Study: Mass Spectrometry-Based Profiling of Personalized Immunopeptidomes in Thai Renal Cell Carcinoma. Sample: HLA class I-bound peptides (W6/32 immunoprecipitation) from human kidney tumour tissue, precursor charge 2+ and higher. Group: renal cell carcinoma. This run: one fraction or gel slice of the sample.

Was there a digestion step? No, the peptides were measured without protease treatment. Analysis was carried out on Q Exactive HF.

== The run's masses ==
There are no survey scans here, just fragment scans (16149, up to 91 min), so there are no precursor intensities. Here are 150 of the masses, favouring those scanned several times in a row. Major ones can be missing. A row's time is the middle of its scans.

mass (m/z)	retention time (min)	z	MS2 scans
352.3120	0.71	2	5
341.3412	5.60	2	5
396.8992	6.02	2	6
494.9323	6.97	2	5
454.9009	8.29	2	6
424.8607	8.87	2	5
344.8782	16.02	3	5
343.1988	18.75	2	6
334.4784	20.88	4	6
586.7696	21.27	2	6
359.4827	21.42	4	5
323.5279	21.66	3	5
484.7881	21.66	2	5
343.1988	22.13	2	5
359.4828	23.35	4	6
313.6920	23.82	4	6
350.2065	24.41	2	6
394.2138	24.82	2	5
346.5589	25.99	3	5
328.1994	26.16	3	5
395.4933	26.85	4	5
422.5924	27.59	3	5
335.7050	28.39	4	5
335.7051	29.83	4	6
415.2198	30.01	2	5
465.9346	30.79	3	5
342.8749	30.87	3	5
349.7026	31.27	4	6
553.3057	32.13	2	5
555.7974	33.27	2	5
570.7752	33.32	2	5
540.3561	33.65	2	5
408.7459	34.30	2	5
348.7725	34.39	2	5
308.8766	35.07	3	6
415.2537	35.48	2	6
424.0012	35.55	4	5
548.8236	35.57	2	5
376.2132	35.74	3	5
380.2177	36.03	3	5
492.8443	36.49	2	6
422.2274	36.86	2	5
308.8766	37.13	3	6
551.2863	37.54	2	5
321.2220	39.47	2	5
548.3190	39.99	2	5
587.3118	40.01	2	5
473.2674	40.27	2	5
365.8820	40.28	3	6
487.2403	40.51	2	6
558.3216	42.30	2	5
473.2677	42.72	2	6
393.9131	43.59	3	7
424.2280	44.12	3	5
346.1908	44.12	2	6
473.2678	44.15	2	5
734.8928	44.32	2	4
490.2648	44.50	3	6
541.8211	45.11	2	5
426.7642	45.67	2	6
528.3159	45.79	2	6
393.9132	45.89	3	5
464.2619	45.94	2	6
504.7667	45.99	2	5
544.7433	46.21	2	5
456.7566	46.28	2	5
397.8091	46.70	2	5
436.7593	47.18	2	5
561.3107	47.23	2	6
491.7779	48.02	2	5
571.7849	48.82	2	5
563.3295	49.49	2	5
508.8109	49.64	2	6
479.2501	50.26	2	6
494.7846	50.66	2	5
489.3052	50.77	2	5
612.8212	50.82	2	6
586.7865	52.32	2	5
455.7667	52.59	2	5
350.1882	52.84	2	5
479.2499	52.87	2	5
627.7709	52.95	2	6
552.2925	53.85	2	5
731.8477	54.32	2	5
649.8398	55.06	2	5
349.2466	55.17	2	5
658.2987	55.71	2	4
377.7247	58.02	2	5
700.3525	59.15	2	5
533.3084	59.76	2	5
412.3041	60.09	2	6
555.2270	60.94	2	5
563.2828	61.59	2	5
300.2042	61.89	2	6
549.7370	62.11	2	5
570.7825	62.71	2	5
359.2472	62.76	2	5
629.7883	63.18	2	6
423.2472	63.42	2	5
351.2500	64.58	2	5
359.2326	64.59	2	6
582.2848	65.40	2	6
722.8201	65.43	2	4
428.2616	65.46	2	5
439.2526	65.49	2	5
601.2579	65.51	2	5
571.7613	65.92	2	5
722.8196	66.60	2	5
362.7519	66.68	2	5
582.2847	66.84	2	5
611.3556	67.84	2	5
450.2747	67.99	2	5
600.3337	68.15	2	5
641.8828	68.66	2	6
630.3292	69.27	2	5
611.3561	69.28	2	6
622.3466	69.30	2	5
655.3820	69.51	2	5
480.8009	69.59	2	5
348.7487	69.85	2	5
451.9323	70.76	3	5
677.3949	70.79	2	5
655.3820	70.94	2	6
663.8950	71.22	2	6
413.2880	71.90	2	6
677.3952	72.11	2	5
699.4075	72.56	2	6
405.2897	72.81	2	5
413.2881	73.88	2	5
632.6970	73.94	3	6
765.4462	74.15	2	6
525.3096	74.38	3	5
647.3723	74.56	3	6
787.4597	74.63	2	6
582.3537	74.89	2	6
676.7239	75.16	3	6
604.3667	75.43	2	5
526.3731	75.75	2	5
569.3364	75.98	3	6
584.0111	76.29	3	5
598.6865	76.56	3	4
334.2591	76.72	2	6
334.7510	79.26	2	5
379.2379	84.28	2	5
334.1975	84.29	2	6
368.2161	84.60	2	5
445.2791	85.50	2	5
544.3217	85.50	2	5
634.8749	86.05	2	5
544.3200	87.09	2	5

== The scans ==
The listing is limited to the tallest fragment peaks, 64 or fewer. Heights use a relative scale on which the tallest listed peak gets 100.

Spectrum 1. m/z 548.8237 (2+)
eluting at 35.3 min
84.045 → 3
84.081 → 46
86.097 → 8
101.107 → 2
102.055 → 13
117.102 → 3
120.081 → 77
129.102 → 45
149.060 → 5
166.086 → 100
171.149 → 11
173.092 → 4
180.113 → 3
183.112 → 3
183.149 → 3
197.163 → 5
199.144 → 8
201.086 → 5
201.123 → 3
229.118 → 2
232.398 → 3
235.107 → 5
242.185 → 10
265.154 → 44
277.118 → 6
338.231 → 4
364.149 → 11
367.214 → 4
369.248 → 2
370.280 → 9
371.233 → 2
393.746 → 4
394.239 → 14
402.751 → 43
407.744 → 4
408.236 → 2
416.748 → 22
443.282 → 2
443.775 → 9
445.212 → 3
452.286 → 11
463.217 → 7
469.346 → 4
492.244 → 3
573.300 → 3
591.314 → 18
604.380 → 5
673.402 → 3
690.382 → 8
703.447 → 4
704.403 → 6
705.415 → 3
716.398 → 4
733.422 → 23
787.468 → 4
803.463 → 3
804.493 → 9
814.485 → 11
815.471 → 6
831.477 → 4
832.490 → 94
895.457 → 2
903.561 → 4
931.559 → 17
Identified fragments: y1 +F 166.086, y2 +V 265.154, b2 +KI 242.185, b3 +K 370.280, b5 +SF 604.380, b6 +E 733.422, b6²⁺ 367.214, b7 +V 832.490, b7²⁺ 416.748, b8 +V 931.559, b6-NH3 716.398, b7-H2O 814.485, b7-NH3 815.471, b7-H2O²⁺ 407.744, b7-NH3²⁺ 408.236, a1 101.107, a7 804.493, a8 903.561, int. VV-CO 171.149, int. VV 199.144, int. EV-CO 201.123, int. EV 229.118, int. SF 235.107, int. FE 277.118, int. SFE 364.149, int. SFEV 463.217, int. KSFE 492.244, E-H2O immonium 84.045, K-NH3 immonium 84.081, L/I immonium 86.097, E immonium 102.055, F immonium 120.081
Plausible peptides:
  KIKSFEVVF 99%
Source protein: Thioredoxin-interacting protein (TXNIP, Q9H3M7)

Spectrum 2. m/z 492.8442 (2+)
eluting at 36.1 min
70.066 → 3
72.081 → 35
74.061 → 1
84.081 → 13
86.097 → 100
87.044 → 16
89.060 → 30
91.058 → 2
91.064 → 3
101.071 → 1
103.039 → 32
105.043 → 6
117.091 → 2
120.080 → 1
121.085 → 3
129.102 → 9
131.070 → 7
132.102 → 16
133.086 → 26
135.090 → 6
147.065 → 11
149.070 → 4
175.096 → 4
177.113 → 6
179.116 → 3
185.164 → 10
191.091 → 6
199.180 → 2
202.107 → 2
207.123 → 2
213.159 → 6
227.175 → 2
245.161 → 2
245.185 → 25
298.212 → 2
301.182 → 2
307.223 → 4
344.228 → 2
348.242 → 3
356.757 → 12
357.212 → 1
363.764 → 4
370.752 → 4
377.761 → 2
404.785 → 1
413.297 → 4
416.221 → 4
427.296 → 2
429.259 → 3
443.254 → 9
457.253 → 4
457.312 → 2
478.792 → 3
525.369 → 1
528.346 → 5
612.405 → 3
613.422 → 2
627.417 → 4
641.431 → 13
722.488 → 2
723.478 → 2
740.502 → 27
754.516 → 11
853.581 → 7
Identified fragments: y1 +L 132.102, y2 +L 245.185, b3 +KSK 344.228, b5 +AL 528.346, b6 +L 641.431, b7 +V 740.502, b7²⁺ 370.752, b8 +L 853.581, b8²⁺ 427.296, y2-H2O 227.175, b7-H2O 722.488, b7-NH3 723.478, int. LV-CO 185.164, int. LV 213.159, int. ALL 298.212, V immonium 72.081, K-NH3 immonium 84.081, L/I immonium 86.097
Plausible peptides:
  KSKALLVLL 90%
  KIKASVLLI 5%
More than one sequence is compatible with the scan.
Source protein: WD repeat-containing protein 11 (WDR11, Q9BZH6)

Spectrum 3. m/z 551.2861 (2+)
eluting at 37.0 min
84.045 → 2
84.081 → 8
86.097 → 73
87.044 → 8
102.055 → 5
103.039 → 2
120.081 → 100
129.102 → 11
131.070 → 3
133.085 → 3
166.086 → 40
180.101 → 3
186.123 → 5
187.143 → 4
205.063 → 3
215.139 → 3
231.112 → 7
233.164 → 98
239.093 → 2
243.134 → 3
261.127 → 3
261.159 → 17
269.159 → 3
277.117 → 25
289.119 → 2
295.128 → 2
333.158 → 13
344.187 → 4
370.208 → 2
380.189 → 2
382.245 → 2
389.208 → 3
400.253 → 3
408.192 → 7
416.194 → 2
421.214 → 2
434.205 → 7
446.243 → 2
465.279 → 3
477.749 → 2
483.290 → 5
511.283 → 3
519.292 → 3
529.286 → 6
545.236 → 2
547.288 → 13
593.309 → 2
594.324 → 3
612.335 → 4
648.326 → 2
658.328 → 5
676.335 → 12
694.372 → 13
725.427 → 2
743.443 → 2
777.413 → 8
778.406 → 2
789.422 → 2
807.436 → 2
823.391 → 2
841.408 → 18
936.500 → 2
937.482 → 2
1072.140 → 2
Identified fragments: y1 +F 166.086, y2 +E 295.128, y7 841.408, y7²⁺ 421.214, y8²⁺ +I 477.749, b2 +FI 261.159, b3 +M[Oxidation] 408.192, b5 +GK 593.309, b7 +TI 807.436, y2-H2O 277.117, y7-CH4SO 777.413, y7-H2O 823.391, y7-CH4SO²⁺ 389.208, b7-CH4SO 743.443, b7-H2O 789.422, a2 233.164, int. GK 186.123, int. TI-CO 187.143, int. M[Oxidation]G 205.063, int. TI 215.139, int. IE 243.134, int. IM[Oxidation] 261.127, int. M[Oxidation]GK 333.158, int. GKTI 400.253, int. M[Oxidation]GKT 434.205, int. IM[Oxidation]GK 446.243, E-H2O immonium 84.045, K-NH3 immonium 84.081, L/I immonium 86.097, E immonium 102.055, F immonium 120.081
Plausible peptides:
  FIM[Oxidation]GKTIEF 99%
Source protein: Beta-sarcoglycan (SGCB, Q16585)

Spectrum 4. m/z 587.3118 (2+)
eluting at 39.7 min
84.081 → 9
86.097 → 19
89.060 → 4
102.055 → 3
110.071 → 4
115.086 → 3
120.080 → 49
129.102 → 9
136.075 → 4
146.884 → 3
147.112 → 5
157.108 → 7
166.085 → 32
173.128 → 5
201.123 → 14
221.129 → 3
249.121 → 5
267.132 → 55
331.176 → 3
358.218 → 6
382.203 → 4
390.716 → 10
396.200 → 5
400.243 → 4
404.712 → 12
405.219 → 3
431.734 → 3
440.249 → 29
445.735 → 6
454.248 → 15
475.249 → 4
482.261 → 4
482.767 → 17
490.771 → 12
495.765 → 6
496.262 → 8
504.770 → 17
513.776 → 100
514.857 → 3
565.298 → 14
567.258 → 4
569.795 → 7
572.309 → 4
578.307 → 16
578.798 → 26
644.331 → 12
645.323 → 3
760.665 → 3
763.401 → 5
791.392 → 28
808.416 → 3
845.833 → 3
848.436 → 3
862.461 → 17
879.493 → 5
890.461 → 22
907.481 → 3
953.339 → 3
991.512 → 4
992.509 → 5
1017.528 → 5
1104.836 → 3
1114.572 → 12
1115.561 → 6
Identified fragments: y1 +F 166.085, y2 +T 267.132, b3 +RSR 400.243, b6²⁺ +GFG 331.176, b7 +F 808.416, b7²⁺ 404.712, b8 +V 907.481, b8²⁺ 454.248, b9²⁺ +T 504.770, y2-H2O 249.121, b6-NH3 644.331, b7-NH3 791.392, b7-NH3²⁺ 396.200, b8-NH3 890.461, b8-NH3²⁺ 445.735, b9-NH3 991.512, b9-H2O²⁺ 495.765, b9-NH3²⁺ 496.262, a8 879.493, parent-H2O²⁺ 578.307, parent-NH3²⁺ 578.798, int. VT-CO 173.128, int. VT 201.123, F immonium 120.080, b9-NH3+i 992.509
Plausible peptides:
  RSRGFGFVTF 99%
Source protein: RNA-binding protein Musashi homolog 2 (MSI2, Q96DH6) (or a close relative)

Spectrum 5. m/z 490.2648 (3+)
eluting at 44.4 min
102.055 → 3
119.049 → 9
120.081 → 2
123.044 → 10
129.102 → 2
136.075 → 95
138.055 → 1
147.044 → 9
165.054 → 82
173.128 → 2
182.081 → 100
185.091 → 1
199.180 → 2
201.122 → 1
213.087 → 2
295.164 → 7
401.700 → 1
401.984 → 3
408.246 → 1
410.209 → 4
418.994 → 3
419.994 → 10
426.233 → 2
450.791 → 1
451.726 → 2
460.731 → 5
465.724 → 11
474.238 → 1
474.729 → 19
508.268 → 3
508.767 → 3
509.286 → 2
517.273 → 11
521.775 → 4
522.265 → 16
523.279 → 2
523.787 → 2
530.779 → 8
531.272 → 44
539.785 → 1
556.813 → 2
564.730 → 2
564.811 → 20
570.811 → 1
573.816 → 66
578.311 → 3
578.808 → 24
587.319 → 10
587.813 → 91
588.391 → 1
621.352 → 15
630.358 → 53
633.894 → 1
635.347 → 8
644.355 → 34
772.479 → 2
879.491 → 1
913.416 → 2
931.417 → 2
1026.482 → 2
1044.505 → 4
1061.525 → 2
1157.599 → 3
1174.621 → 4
Identified fragments: y1 +Y 182.081, y2 +L 295.164, y3 +L 408.246, b6²⁺ 410.209, b7²⁺ +E 474.729, b8 +L 1061.525, b8²⁺ 531.272, b9 +L 1174.621, b9²⁺ 587.813, b10²⁺ +L 644.355, b2-H2O 213.087, b6-NH3²⁺ 401.700, b7-NH3 931.417, b7-H2O²⁺ 465.724, b8-NH3 1044.505, b8-H2O²⁺ 522.265, b9-NH3 1157.599, b9-H2O²⁺ 578.808, b10-H2O²⁺ 635.347, a1 102.055, F immonium 120.081, Y immonium 136.075
Plausible peptides:
  ETERFRELLLY 99%
Source protein: Protein transport protein Sec16A (SEC16A, O15027)

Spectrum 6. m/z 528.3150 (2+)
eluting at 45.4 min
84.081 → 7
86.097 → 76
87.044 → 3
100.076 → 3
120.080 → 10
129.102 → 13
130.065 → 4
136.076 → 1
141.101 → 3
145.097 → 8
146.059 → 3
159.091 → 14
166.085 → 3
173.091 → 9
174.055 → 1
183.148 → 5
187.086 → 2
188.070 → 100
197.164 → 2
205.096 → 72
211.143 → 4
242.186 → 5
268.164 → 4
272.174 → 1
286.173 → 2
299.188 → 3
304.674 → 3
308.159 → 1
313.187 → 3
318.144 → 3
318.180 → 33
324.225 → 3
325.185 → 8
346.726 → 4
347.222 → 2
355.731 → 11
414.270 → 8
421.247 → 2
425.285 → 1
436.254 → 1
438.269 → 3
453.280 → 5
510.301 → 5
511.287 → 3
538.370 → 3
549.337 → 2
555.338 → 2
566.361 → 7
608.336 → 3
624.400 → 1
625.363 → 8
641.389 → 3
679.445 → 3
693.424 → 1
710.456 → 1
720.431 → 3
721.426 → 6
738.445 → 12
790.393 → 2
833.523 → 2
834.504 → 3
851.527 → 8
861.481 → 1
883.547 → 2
Identified fragments: y1 +W 205.096, y2 +L 318.180, y7 883.547, b2 +AT 173.091, b3 +L 286.173, b4 +K 414.270, b6 +NP 625.363, b6²⁺ 313.187, b7 +I 738.445, b8 +L 851.527, y1-H2O 187.086, b3-H2O 268.164, b5-H2O 510.301, b5-NH3 511.287, b6-NH3 608.336, b6-NH3²⁺ 304.674, b7-H2O 720.431, b7-NH3 721.426, b8-H2O 833.523, b8-NH3 834.504, a2 145.097, a7 710.456, int. PI-CO 183.148, int. PI 211.143, int. LK 242.186, int. PIL 324.225, int. NPI 325.185, int. NPIL 438.269, int. LKNP 453.280, K-NH3 immonium 84.081, L/I immonium 86.097, W immonium 159.091
Plausible peptides:
  ATLKNPILW 99%
Source protein: Dolichyl-diphosphooligosaccharide--protein glycosyltransferase subunit 2 (RPN2, P04844)

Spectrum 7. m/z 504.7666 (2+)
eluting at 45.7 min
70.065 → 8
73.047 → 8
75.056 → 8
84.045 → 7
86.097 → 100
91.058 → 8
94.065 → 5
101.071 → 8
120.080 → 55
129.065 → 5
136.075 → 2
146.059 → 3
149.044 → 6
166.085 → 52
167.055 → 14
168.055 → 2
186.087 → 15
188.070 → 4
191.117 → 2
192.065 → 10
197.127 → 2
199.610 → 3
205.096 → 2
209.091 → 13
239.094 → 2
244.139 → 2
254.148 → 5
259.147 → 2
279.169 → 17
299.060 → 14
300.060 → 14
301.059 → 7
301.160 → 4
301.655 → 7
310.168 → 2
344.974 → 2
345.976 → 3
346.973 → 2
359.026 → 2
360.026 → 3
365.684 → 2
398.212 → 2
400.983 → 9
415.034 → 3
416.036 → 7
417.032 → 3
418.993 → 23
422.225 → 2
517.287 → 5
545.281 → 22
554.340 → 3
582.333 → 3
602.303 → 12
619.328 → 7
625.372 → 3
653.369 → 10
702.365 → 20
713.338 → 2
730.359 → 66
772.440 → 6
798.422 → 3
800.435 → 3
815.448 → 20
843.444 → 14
Identified fragments: y1 +F 166.085, y2 +I 279.169, b2 +RS 244.139, b3 +G 301.160, b4 +P 398.212, b4²⁺ 199.610, b5 +F 545.281, b6 +G 602.303, b6²⁺ 301.655, b7 +Q 730.359, b7²⁺ 365.684, b8 +I 843.444, b8²⁺ 422.225, b7-NH3 713.338, a5 517.287, a7 702.365, a8 815.448, int. GQ 186.087, int. FG 205.096, P immonium 70.065, Q-NH3 immonium 84.045, L/I immonium 86.097, Q immonium 101.071, F immonium 120.080
Plausible peptides:
  RSGPFGQIF 80%
  RSGPFGQLF 20%
The I/L forms fit the peaks equally well.
Source protein: Tubulin beta chain (TUBB, P07437) (or a close relative)

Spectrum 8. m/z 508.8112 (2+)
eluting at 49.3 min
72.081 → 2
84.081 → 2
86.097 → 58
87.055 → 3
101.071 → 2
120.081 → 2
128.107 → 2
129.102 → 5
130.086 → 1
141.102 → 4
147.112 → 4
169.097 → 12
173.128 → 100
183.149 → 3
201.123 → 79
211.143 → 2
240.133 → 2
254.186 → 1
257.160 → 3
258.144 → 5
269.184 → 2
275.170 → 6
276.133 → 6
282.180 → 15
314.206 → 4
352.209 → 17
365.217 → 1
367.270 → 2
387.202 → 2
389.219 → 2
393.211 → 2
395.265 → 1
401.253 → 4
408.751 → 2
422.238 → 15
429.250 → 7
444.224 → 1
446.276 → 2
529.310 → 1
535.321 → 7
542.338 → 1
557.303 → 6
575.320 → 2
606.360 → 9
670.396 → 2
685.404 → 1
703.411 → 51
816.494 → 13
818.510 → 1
Identified fragments: y1 +K 147.112, y2 +Q 275.170, y3 +F 422.238, y4 +I 535.321, y5 +A 606.360, y6 +P 703.411, y6²⁺ 352.209, y7 +L 816.494, y7²⁺ 408.751, b2 +SI 201.123, b3 +L 314.206, y1-H2O 129.102, y1-NH3 130.086, y2-H2O 257.160, y2-NH3 258.144, a2 173.128, int. PA-CO 141.102, int. PA 169.097, int. LP-CO 183.149, int. LP 211.143, int. FQ 276.133, int. LPA 282.180, int. IFQ 389.219, int. ILPA 395.265, int. PAIF 429.250, int. PAIFQ 557.303, K-NH3 immonium 84.081, L/I immonium 86.097, Q immonium 101.071, F immonium 120.081
Plausible peptides:
  SILPAIFQK 99%
Source protein: Transmembrane protein 41B (TMEM41B, Q5BJD5)

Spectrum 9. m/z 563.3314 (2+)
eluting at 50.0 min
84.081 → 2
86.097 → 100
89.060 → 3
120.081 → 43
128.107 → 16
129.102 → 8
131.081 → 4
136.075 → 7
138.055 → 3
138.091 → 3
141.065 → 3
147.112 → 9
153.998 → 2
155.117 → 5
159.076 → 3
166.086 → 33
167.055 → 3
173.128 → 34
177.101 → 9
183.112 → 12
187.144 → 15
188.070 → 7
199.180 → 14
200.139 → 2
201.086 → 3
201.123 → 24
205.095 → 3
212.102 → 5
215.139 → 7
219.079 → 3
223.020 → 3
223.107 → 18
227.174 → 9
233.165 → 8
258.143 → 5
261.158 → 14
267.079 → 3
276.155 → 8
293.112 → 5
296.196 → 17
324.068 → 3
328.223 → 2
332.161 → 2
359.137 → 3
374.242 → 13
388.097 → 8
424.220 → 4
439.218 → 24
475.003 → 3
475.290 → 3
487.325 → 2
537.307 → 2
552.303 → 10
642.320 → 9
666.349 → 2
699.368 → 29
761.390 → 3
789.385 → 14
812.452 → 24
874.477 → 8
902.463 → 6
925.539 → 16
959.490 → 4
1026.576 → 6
Identified fragments: y1 +K 147.112, y2 +E 276.155, y3 +Y 439.218, y4 +I 552.303, y5 +F 699.368, y6 +I 812.452, y7 +I 925.539, y8 +T 1026.576, b2 +VT 201.123, y1-H2O 129.102, y2-H2O 258.143, b2-H2O 183.112, b3-H2O 296.196, a2 173.128, int. TI-CO 187.144, int. II-CO 199.180, int. TI 215.139, int. II 227.174, int. IF-CO 233.165, int. IF 261.158, int. YE 293.112, int. TII 328.223, int. IIF 374.242, int. FIY 424.220, int. TIIF 475.290, int. IIFI 487.325, int. IFIY 537.307, K-NH3 immonium 84.081, L/I immonium 86.097, F immonium 120.081, Y immonium 136.075
Plausible peptides:
  VTIIFIYEK 99%
Source protein: Basigin (BSG, P35613)

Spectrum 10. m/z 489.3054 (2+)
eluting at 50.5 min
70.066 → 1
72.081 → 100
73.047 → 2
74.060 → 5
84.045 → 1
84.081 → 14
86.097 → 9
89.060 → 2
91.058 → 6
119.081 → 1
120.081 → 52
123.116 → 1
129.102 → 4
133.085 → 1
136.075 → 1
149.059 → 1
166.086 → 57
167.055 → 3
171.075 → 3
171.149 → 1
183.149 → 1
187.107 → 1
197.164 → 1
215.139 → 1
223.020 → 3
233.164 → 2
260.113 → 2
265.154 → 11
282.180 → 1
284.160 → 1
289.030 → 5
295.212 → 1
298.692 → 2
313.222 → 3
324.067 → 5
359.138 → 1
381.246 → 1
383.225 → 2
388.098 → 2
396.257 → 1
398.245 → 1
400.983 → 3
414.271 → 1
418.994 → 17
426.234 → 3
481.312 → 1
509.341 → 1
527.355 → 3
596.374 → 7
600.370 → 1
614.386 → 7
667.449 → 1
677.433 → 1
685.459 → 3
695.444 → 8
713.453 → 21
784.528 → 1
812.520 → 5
Identified fragments: y1 +F 166.086, y2 +V 265.154, b3 +KAL 313.222, b4 +T 414.271, b5 +L 527.355, b6 +S 614.386, b7 +V 713.453, b8 +V 812.520, b3-H2O 295.212, b4-H2O 396.257, b5-H2O 509.341, b6-H2O 596.374, b6-H2O²⁺ 298.692, b7-H2O 695.444, a7 685.459, a8 784.528, int. SV 187.107, int. LT 215.139, V immonium 72.081, T immonium 74.060, K-NH3 immonium 84.081, L/I immonium 86.097, F immonium 120.081
Plausible peptides:
  KALTLSVVF 99%
Source protein: Solute carrier family 38 member 10 (SLC38A10, Q9HBR0)

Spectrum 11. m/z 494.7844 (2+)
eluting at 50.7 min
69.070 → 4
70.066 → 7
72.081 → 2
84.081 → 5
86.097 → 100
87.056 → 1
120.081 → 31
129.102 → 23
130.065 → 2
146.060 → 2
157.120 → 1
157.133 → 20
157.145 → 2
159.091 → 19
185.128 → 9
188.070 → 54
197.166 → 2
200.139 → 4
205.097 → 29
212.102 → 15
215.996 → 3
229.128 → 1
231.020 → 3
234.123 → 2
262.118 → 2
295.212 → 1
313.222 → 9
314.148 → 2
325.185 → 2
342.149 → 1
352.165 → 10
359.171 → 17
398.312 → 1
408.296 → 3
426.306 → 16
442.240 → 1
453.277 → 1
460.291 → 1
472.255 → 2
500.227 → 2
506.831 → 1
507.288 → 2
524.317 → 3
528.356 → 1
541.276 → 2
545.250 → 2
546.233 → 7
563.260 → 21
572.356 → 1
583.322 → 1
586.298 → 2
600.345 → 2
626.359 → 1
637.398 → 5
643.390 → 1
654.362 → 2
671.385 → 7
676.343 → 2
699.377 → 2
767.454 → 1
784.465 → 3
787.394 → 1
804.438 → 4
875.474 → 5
Identified fragments: y1 +W 205.097, y2 +F 352.165, y4 +PN 563.260, y5 +I 676.343, y6 +K 804.438, y7 +A 875.474, b2 +IA 185.128, b3 +K 313.222, b4 +I 426.306, b6 +PN 637.398, b7 +F 784.465, y4-H2O 545.250, y4-NH3 546.233, b3-H2O 295.212, b4-H2O 408.296, a2 157.133, a4 398.312, int. AK 200.139, int. PN 212.102, int. NF-CO 234.123, int. NF 262.118, int. IPN 325.185, int. PNF 359.171, int. KIPN 453.277, int. IPNF 472.255, P immonium 70.066, K-NH3 immonium 84.081, L/I immonium 86.097, N immonium 87.056, F immonium 120.081, W immonium 159.091
Plausible peptides:
  IAKIPNFW 99%
Source protein: Protein SET (SET, Q01105)

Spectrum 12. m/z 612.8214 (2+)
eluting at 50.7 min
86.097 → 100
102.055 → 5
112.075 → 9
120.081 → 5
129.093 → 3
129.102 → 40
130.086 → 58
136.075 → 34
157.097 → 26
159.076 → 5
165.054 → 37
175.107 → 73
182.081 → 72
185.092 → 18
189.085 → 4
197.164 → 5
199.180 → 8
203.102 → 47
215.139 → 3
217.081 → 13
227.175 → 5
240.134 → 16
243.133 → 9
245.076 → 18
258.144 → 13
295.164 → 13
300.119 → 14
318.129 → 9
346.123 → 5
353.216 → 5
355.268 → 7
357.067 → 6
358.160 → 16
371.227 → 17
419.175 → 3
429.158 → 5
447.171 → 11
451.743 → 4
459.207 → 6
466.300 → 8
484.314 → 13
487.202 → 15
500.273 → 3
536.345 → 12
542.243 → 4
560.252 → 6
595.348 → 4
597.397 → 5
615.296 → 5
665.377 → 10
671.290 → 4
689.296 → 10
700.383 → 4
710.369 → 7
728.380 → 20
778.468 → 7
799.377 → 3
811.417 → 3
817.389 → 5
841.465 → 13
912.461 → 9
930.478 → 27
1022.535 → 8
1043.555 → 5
Identified fragments: y1 +Y 182.081, y2 +L 295.164, y4 +KL 536.345, y5 +E 665.377, y6 +L 778.468, y8 +DE 1022.535, b2 +TT 203.102, b3 +D 318.129, b4 +E 447.171, b5 +L 560.252, b6 +E 689.296, b7 +K 817.389, b8 +L 930.478, b9 +L 1043.555, b2-H2O 185.092, b3-H2O 300.119, b4-H2O 429.158, b5-H2O 542.243, b6-H2O 671.290, b7-H2O 799.377, b8-H2O 912.461, a2 175.107, a4 419.175, int. TD-CO 189.085, int. LL-CO 199.180, int. EL-CO 215.139, int. TD 217.081, int. LL 227.175, int. EK-H2O 240.134, int. EL 243.133, int. DE 245.076, int. EK 258.144, int. TDE 346.123, int. LEK-H2O 353.216, int. KLL 355.268, int. DEL 358.160, int. LEK 371.227, int. TDEL 459.207, int. LEKL 484.314, int. DELE 487.202, int. ELEK 500.273, L/I immonium 86.097, E immonium 102.055, Y immonium 136.075
Plausible peptides:
  TTDELEKLLY 99%
Source protein: Bromodomain and WD repeat-containing protein 1 (BRWD1, Q9NSI6)

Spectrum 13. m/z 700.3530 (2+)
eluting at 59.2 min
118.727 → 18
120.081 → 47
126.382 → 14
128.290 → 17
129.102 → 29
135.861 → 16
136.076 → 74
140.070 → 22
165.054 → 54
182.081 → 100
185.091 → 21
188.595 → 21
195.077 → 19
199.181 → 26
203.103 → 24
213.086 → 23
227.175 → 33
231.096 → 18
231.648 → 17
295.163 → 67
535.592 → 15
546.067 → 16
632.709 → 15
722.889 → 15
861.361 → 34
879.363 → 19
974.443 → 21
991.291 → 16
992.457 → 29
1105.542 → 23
Identified fragments: y1 +Y 182.081, y2 +L 295.163, b2 +ET 231.096, b7 879.363, b8 +L 992.457, b9 +L 1105.542, b2-H2O 213.086, b7-H2O 861.361, b8-H2O 974.443, a2 203.103, int. LL-CO 199.181, int. LL 227.175, F immonium 120.081, Y immonium 136.076
Plausible peptides:
  ETEEDKFLLLY 99%
Source protein: Probable ATP-dependent RNA helicase DDX56 (DDX56, Q9NY93)

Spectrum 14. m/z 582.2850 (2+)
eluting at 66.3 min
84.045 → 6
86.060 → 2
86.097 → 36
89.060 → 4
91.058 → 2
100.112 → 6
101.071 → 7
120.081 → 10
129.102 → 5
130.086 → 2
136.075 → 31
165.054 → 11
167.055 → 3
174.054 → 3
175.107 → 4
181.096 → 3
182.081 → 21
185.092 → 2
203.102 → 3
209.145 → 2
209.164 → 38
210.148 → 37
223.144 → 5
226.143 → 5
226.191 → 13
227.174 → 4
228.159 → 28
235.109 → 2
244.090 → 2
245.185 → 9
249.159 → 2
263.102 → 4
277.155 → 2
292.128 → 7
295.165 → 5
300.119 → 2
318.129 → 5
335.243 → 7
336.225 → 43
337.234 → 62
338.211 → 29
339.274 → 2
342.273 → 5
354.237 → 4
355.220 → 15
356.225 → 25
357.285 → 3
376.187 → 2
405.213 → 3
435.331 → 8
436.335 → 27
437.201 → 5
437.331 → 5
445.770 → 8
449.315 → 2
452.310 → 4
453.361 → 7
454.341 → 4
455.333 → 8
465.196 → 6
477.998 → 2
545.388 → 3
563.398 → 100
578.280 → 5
Identified fragments: y1 +Y 182.081, y2 +L 295.165, b2 +TT 203.102, b3 +D 318.129, b4 +F 465.196, b5 +I 578.280, y2-H2O 277.155, y3-H2O 405.213, b2-H2O 185.092, b3-H2O 300.119, a2 175.107, a4 437.201, Q-NH3 immonium 84.045, L/I immonium 86.097, Q immonium 101.071, F immonium 120.081, Y immonium 136.075
Plausible peptides:
  TTDFIYQLY 99%
Source protein: ATP-dependent 6-phosphofructokinase, platelet type (PFKP, Q01813)

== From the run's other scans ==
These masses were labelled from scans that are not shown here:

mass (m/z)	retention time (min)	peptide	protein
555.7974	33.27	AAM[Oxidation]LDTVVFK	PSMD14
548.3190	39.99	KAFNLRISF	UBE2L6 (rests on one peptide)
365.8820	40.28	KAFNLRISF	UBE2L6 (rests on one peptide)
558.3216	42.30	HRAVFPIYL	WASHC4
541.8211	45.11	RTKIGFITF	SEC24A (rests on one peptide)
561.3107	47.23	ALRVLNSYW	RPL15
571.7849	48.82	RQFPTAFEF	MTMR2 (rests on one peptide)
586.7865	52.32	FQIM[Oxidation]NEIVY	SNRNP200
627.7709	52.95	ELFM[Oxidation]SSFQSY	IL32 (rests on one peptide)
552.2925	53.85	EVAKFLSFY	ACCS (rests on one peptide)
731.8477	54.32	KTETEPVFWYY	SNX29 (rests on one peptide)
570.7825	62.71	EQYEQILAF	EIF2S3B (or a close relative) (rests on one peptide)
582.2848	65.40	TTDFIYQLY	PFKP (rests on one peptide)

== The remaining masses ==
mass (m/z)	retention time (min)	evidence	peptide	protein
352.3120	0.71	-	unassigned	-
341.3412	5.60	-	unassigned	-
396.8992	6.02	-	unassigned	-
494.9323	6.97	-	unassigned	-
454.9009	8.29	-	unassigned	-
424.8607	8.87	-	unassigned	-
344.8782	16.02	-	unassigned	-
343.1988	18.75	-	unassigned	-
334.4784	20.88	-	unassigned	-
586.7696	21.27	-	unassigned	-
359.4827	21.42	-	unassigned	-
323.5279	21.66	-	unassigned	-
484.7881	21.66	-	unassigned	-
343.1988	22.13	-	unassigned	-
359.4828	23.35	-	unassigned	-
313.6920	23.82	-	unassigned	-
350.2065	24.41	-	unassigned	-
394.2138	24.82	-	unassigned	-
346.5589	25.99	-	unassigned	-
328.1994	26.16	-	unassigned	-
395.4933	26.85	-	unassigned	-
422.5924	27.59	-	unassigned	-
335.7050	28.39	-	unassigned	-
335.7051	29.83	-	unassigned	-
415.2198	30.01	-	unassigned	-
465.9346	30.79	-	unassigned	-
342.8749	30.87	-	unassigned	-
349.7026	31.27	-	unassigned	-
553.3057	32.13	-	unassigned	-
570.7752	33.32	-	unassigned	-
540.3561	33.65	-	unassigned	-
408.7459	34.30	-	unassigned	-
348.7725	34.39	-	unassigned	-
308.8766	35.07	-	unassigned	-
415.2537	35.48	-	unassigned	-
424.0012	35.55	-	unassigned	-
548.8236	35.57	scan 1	KIKSFEVVF	TXNIP
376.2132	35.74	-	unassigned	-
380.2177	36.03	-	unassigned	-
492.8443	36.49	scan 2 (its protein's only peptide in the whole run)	KSKALLVLL	WDR11 (rests on one peptide)
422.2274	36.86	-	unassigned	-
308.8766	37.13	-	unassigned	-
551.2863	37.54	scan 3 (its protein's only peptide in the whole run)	FIM[Oxidation]GKTIEF	SGCB (rests on one peptide)
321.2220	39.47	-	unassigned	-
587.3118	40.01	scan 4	RSRGFGFVTF	MSI2 (or a close relative)
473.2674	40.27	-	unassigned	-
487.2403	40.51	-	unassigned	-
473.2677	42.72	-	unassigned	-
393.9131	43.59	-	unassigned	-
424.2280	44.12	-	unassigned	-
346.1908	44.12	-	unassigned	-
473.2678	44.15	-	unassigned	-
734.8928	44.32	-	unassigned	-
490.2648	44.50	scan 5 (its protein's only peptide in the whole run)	ETERFRELLLY	SEC16A (rests on one peptide)
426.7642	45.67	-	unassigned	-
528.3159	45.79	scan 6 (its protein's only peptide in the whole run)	ATLKNPILW	RPN2 (rests on one peptide)
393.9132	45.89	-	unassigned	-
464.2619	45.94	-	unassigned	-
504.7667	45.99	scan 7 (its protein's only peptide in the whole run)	RSGPFGQIF (I or L uncertain)	TUBB (or a close relative) (rests on one peptide)
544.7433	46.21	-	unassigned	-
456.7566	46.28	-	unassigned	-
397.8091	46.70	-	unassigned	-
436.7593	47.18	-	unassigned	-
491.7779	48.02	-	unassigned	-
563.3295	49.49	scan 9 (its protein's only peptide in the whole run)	VTIIFIYEK	BSG (rests on one peptide)
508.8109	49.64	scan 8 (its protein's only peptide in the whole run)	SILPAIFQK	TMEM41B (rests on one peptide)
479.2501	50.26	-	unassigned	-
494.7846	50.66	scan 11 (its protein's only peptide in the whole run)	IAKIPNFW	SET (rests on one peptide)
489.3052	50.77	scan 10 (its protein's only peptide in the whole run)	KALTLSVVF	SLC38A10 (rests on one peptide)
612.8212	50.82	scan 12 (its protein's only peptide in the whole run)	TTDELEKLLY	BRWD1 (rests on one peptide)
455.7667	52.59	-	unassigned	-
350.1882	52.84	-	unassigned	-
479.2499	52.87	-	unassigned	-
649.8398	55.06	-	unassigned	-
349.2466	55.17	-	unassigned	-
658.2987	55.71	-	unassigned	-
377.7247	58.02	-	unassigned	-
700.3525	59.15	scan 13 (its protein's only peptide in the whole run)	ETEEDKFLLLY	DDX56 (rests on one peptide)
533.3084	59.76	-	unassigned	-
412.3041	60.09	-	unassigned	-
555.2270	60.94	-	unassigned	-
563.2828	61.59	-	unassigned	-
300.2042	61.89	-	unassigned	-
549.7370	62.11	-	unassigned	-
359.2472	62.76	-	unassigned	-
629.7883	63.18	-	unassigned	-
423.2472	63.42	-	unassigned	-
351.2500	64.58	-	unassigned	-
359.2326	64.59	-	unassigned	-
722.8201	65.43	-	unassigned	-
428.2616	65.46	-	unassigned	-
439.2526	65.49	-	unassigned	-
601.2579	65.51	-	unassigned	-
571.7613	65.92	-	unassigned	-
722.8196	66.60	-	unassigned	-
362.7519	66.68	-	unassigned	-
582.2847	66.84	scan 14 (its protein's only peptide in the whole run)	TTDFIYQLY	PFKP (rests on one peptide)
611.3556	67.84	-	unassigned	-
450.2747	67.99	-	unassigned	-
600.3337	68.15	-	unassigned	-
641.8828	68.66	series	likely a PEG-type polymer or detergent, in a series 44.026 Da apart in neutral mass	-
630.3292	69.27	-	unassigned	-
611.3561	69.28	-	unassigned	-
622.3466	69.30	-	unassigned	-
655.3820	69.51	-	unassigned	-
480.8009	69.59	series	likely a PEG-type polymer or detergent, in a series 44.026 Da apart in neutral mass	-
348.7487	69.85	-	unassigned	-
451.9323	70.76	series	likely a PEG-type polymer or detergent, in a series 44.026 Da apart in neutral mass	-
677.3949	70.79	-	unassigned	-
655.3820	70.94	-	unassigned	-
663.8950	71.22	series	likely a PEG-type polymer or detergent, in a series 44.026 Da apart in neutral mass	-
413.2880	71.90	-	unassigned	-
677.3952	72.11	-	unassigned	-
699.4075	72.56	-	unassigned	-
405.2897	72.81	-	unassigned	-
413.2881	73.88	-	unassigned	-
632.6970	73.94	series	likely a PEG-type polymer or detergent, in a series 44.026 Da apart in neutral mass	-
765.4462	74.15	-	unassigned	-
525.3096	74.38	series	likely a PEG-type polymer or detergent, in a series 44.026 Da apart in neutral mass	-
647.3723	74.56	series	likely a PEG-type polymer or detergent, in a series 44.026 Da apart in neutral mass	-
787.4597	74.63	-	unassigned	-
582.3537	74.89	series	likely a PEG-type polymer or detergent, in a series 44.026 Da apart in neutral mass	-
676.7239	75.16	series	likely a PEG-type polymer or detergent, in a series 44.026 Da apart in neutral mass	-
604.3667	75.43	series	likely a PEG-type polymer or detergent, in a series 44.026 Da apart in neutral mass	-
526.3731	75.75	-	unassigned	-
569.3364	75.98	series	likely a PEG-type polymer or detergent, in a series 44.026 Da apart in neutral mass	-
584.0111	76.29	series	likely a PEG-type polymer or detergent, in a series 44.026 Da apart in neutral mass	-
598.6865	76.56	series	likely a PEG-type polymer or detergent, in a series 44.026 Da apart in neutral mass	-
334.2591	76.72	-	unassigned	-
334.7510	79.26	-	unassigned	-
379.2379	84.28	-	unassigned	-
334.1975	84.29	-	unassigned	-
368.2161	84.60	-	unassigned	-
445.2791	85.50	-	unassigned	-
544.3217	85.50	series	likely a PEG-type polymer or detergent, in a series 44.026 Da apart in neutral mass	-
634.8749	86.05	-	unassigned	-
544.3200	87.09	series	likely a PEG-type polymer or detergent, in a series 44.026 Da apart in neutral mass	-

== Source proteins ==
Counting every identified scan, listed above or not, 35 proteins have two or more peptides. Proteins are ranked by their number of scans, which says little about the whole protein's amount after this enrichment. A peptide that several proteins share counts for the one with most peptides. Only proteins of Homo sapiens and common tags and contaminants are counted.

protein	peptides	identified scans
Annexin A1 (ANXA1, P04083)	2	13
Putative stereocilin-like protein (STRCP1, A6NGW2) (or a close relative)	3	12
Thioredoxin-interacting protein (TXNIP, Q9H3M7)	3	10
Histone H4 (H4C1, P62805)	3	6
Collagen alpha-2(VI) chain (COL6A2, P12110)	2	6
WASH complex subunit 4 (WASHC4, Q2M389)	2	6
Myosin-11 (MYH11, P35749)	3	5
Hemoglobin subunit delta (HBD, P02042) (or a close relative)	2	5
26S proteasome non-ATPase regulatory subunit 14 (PSMD14, O00487)	2	5
Apolipoprotein L3 (APOL3, O95236)	2	5
Phospholipid-transporting ATPase ABCA1 (ABCA1, O95477)	2	5
NADH dehydrogenase [ubiquinone] 1 beta subcomplex subunit 3 (NDUFB3, O43676)	2	4
RNA-binding protein Musashi homolog 2 (MSI2, Q96DH6)	2	4
Protein S100-A11 (S100A11, P31949)	2	4
Perilipin-2 (PLIN2, Q99541)	2	4
U5 small nuclear ribonucleoprotein 200 kDa helicase (SNRNP200, O75643)	2	4
Retinoblastoma-associated protein (RB1, P06400)	2	3
E3 ubiquitin-protein ligase RNF213 (RNF213, Q63HN8)	2	3
Catenin alpha-1 (CTNNA1, P35221)	2	3
Protein S100-A16 (S100A16, Q96FQ6)	2	3
Alpha-actinin-1 (ACTN1, P12814)	2	3
Double-stranded RNA-specific adenosine deaminase (ADAR, P55265)	2	3
Large ribosomal subunit protein eL15 (RPL15, P61313)	2	3
Protein transport protein Sec23B (SEC23B, Q15437)	2	3
1-phosphatidylinositol 4,5-bisphosphate phosphodiesterase beta-1 (PLCB1, Q9NQ66)	2	3
Septin-2 (SEPTIN2, Q15019)	2	2
Glycine--tRNA ligase (GARS1, P41250)	2	2
Sterol regulatory element-binding protein 1 (SREBF1, P36956)	2	2
Interferon-induced protein with tetratricopeptide repeats 3 (IFIT3, O14879)	2	2
Programmed cell death 6-interacting protein (PDCD6IP, Q8WUM4)	2	2
Serine-protein kinase ATM (ATM, Q13315)	2	2
Importin-7 (IPO7, O95373)	2	2
Signal transducer and activator of transcription 3 (STAT3, P40763)	2	2
WD repeat and SOCS box-containing protein 1 (WSB1, Q9Y6I7)	2	2
Integrin alpha-X (ITGAX, P20702)	2	2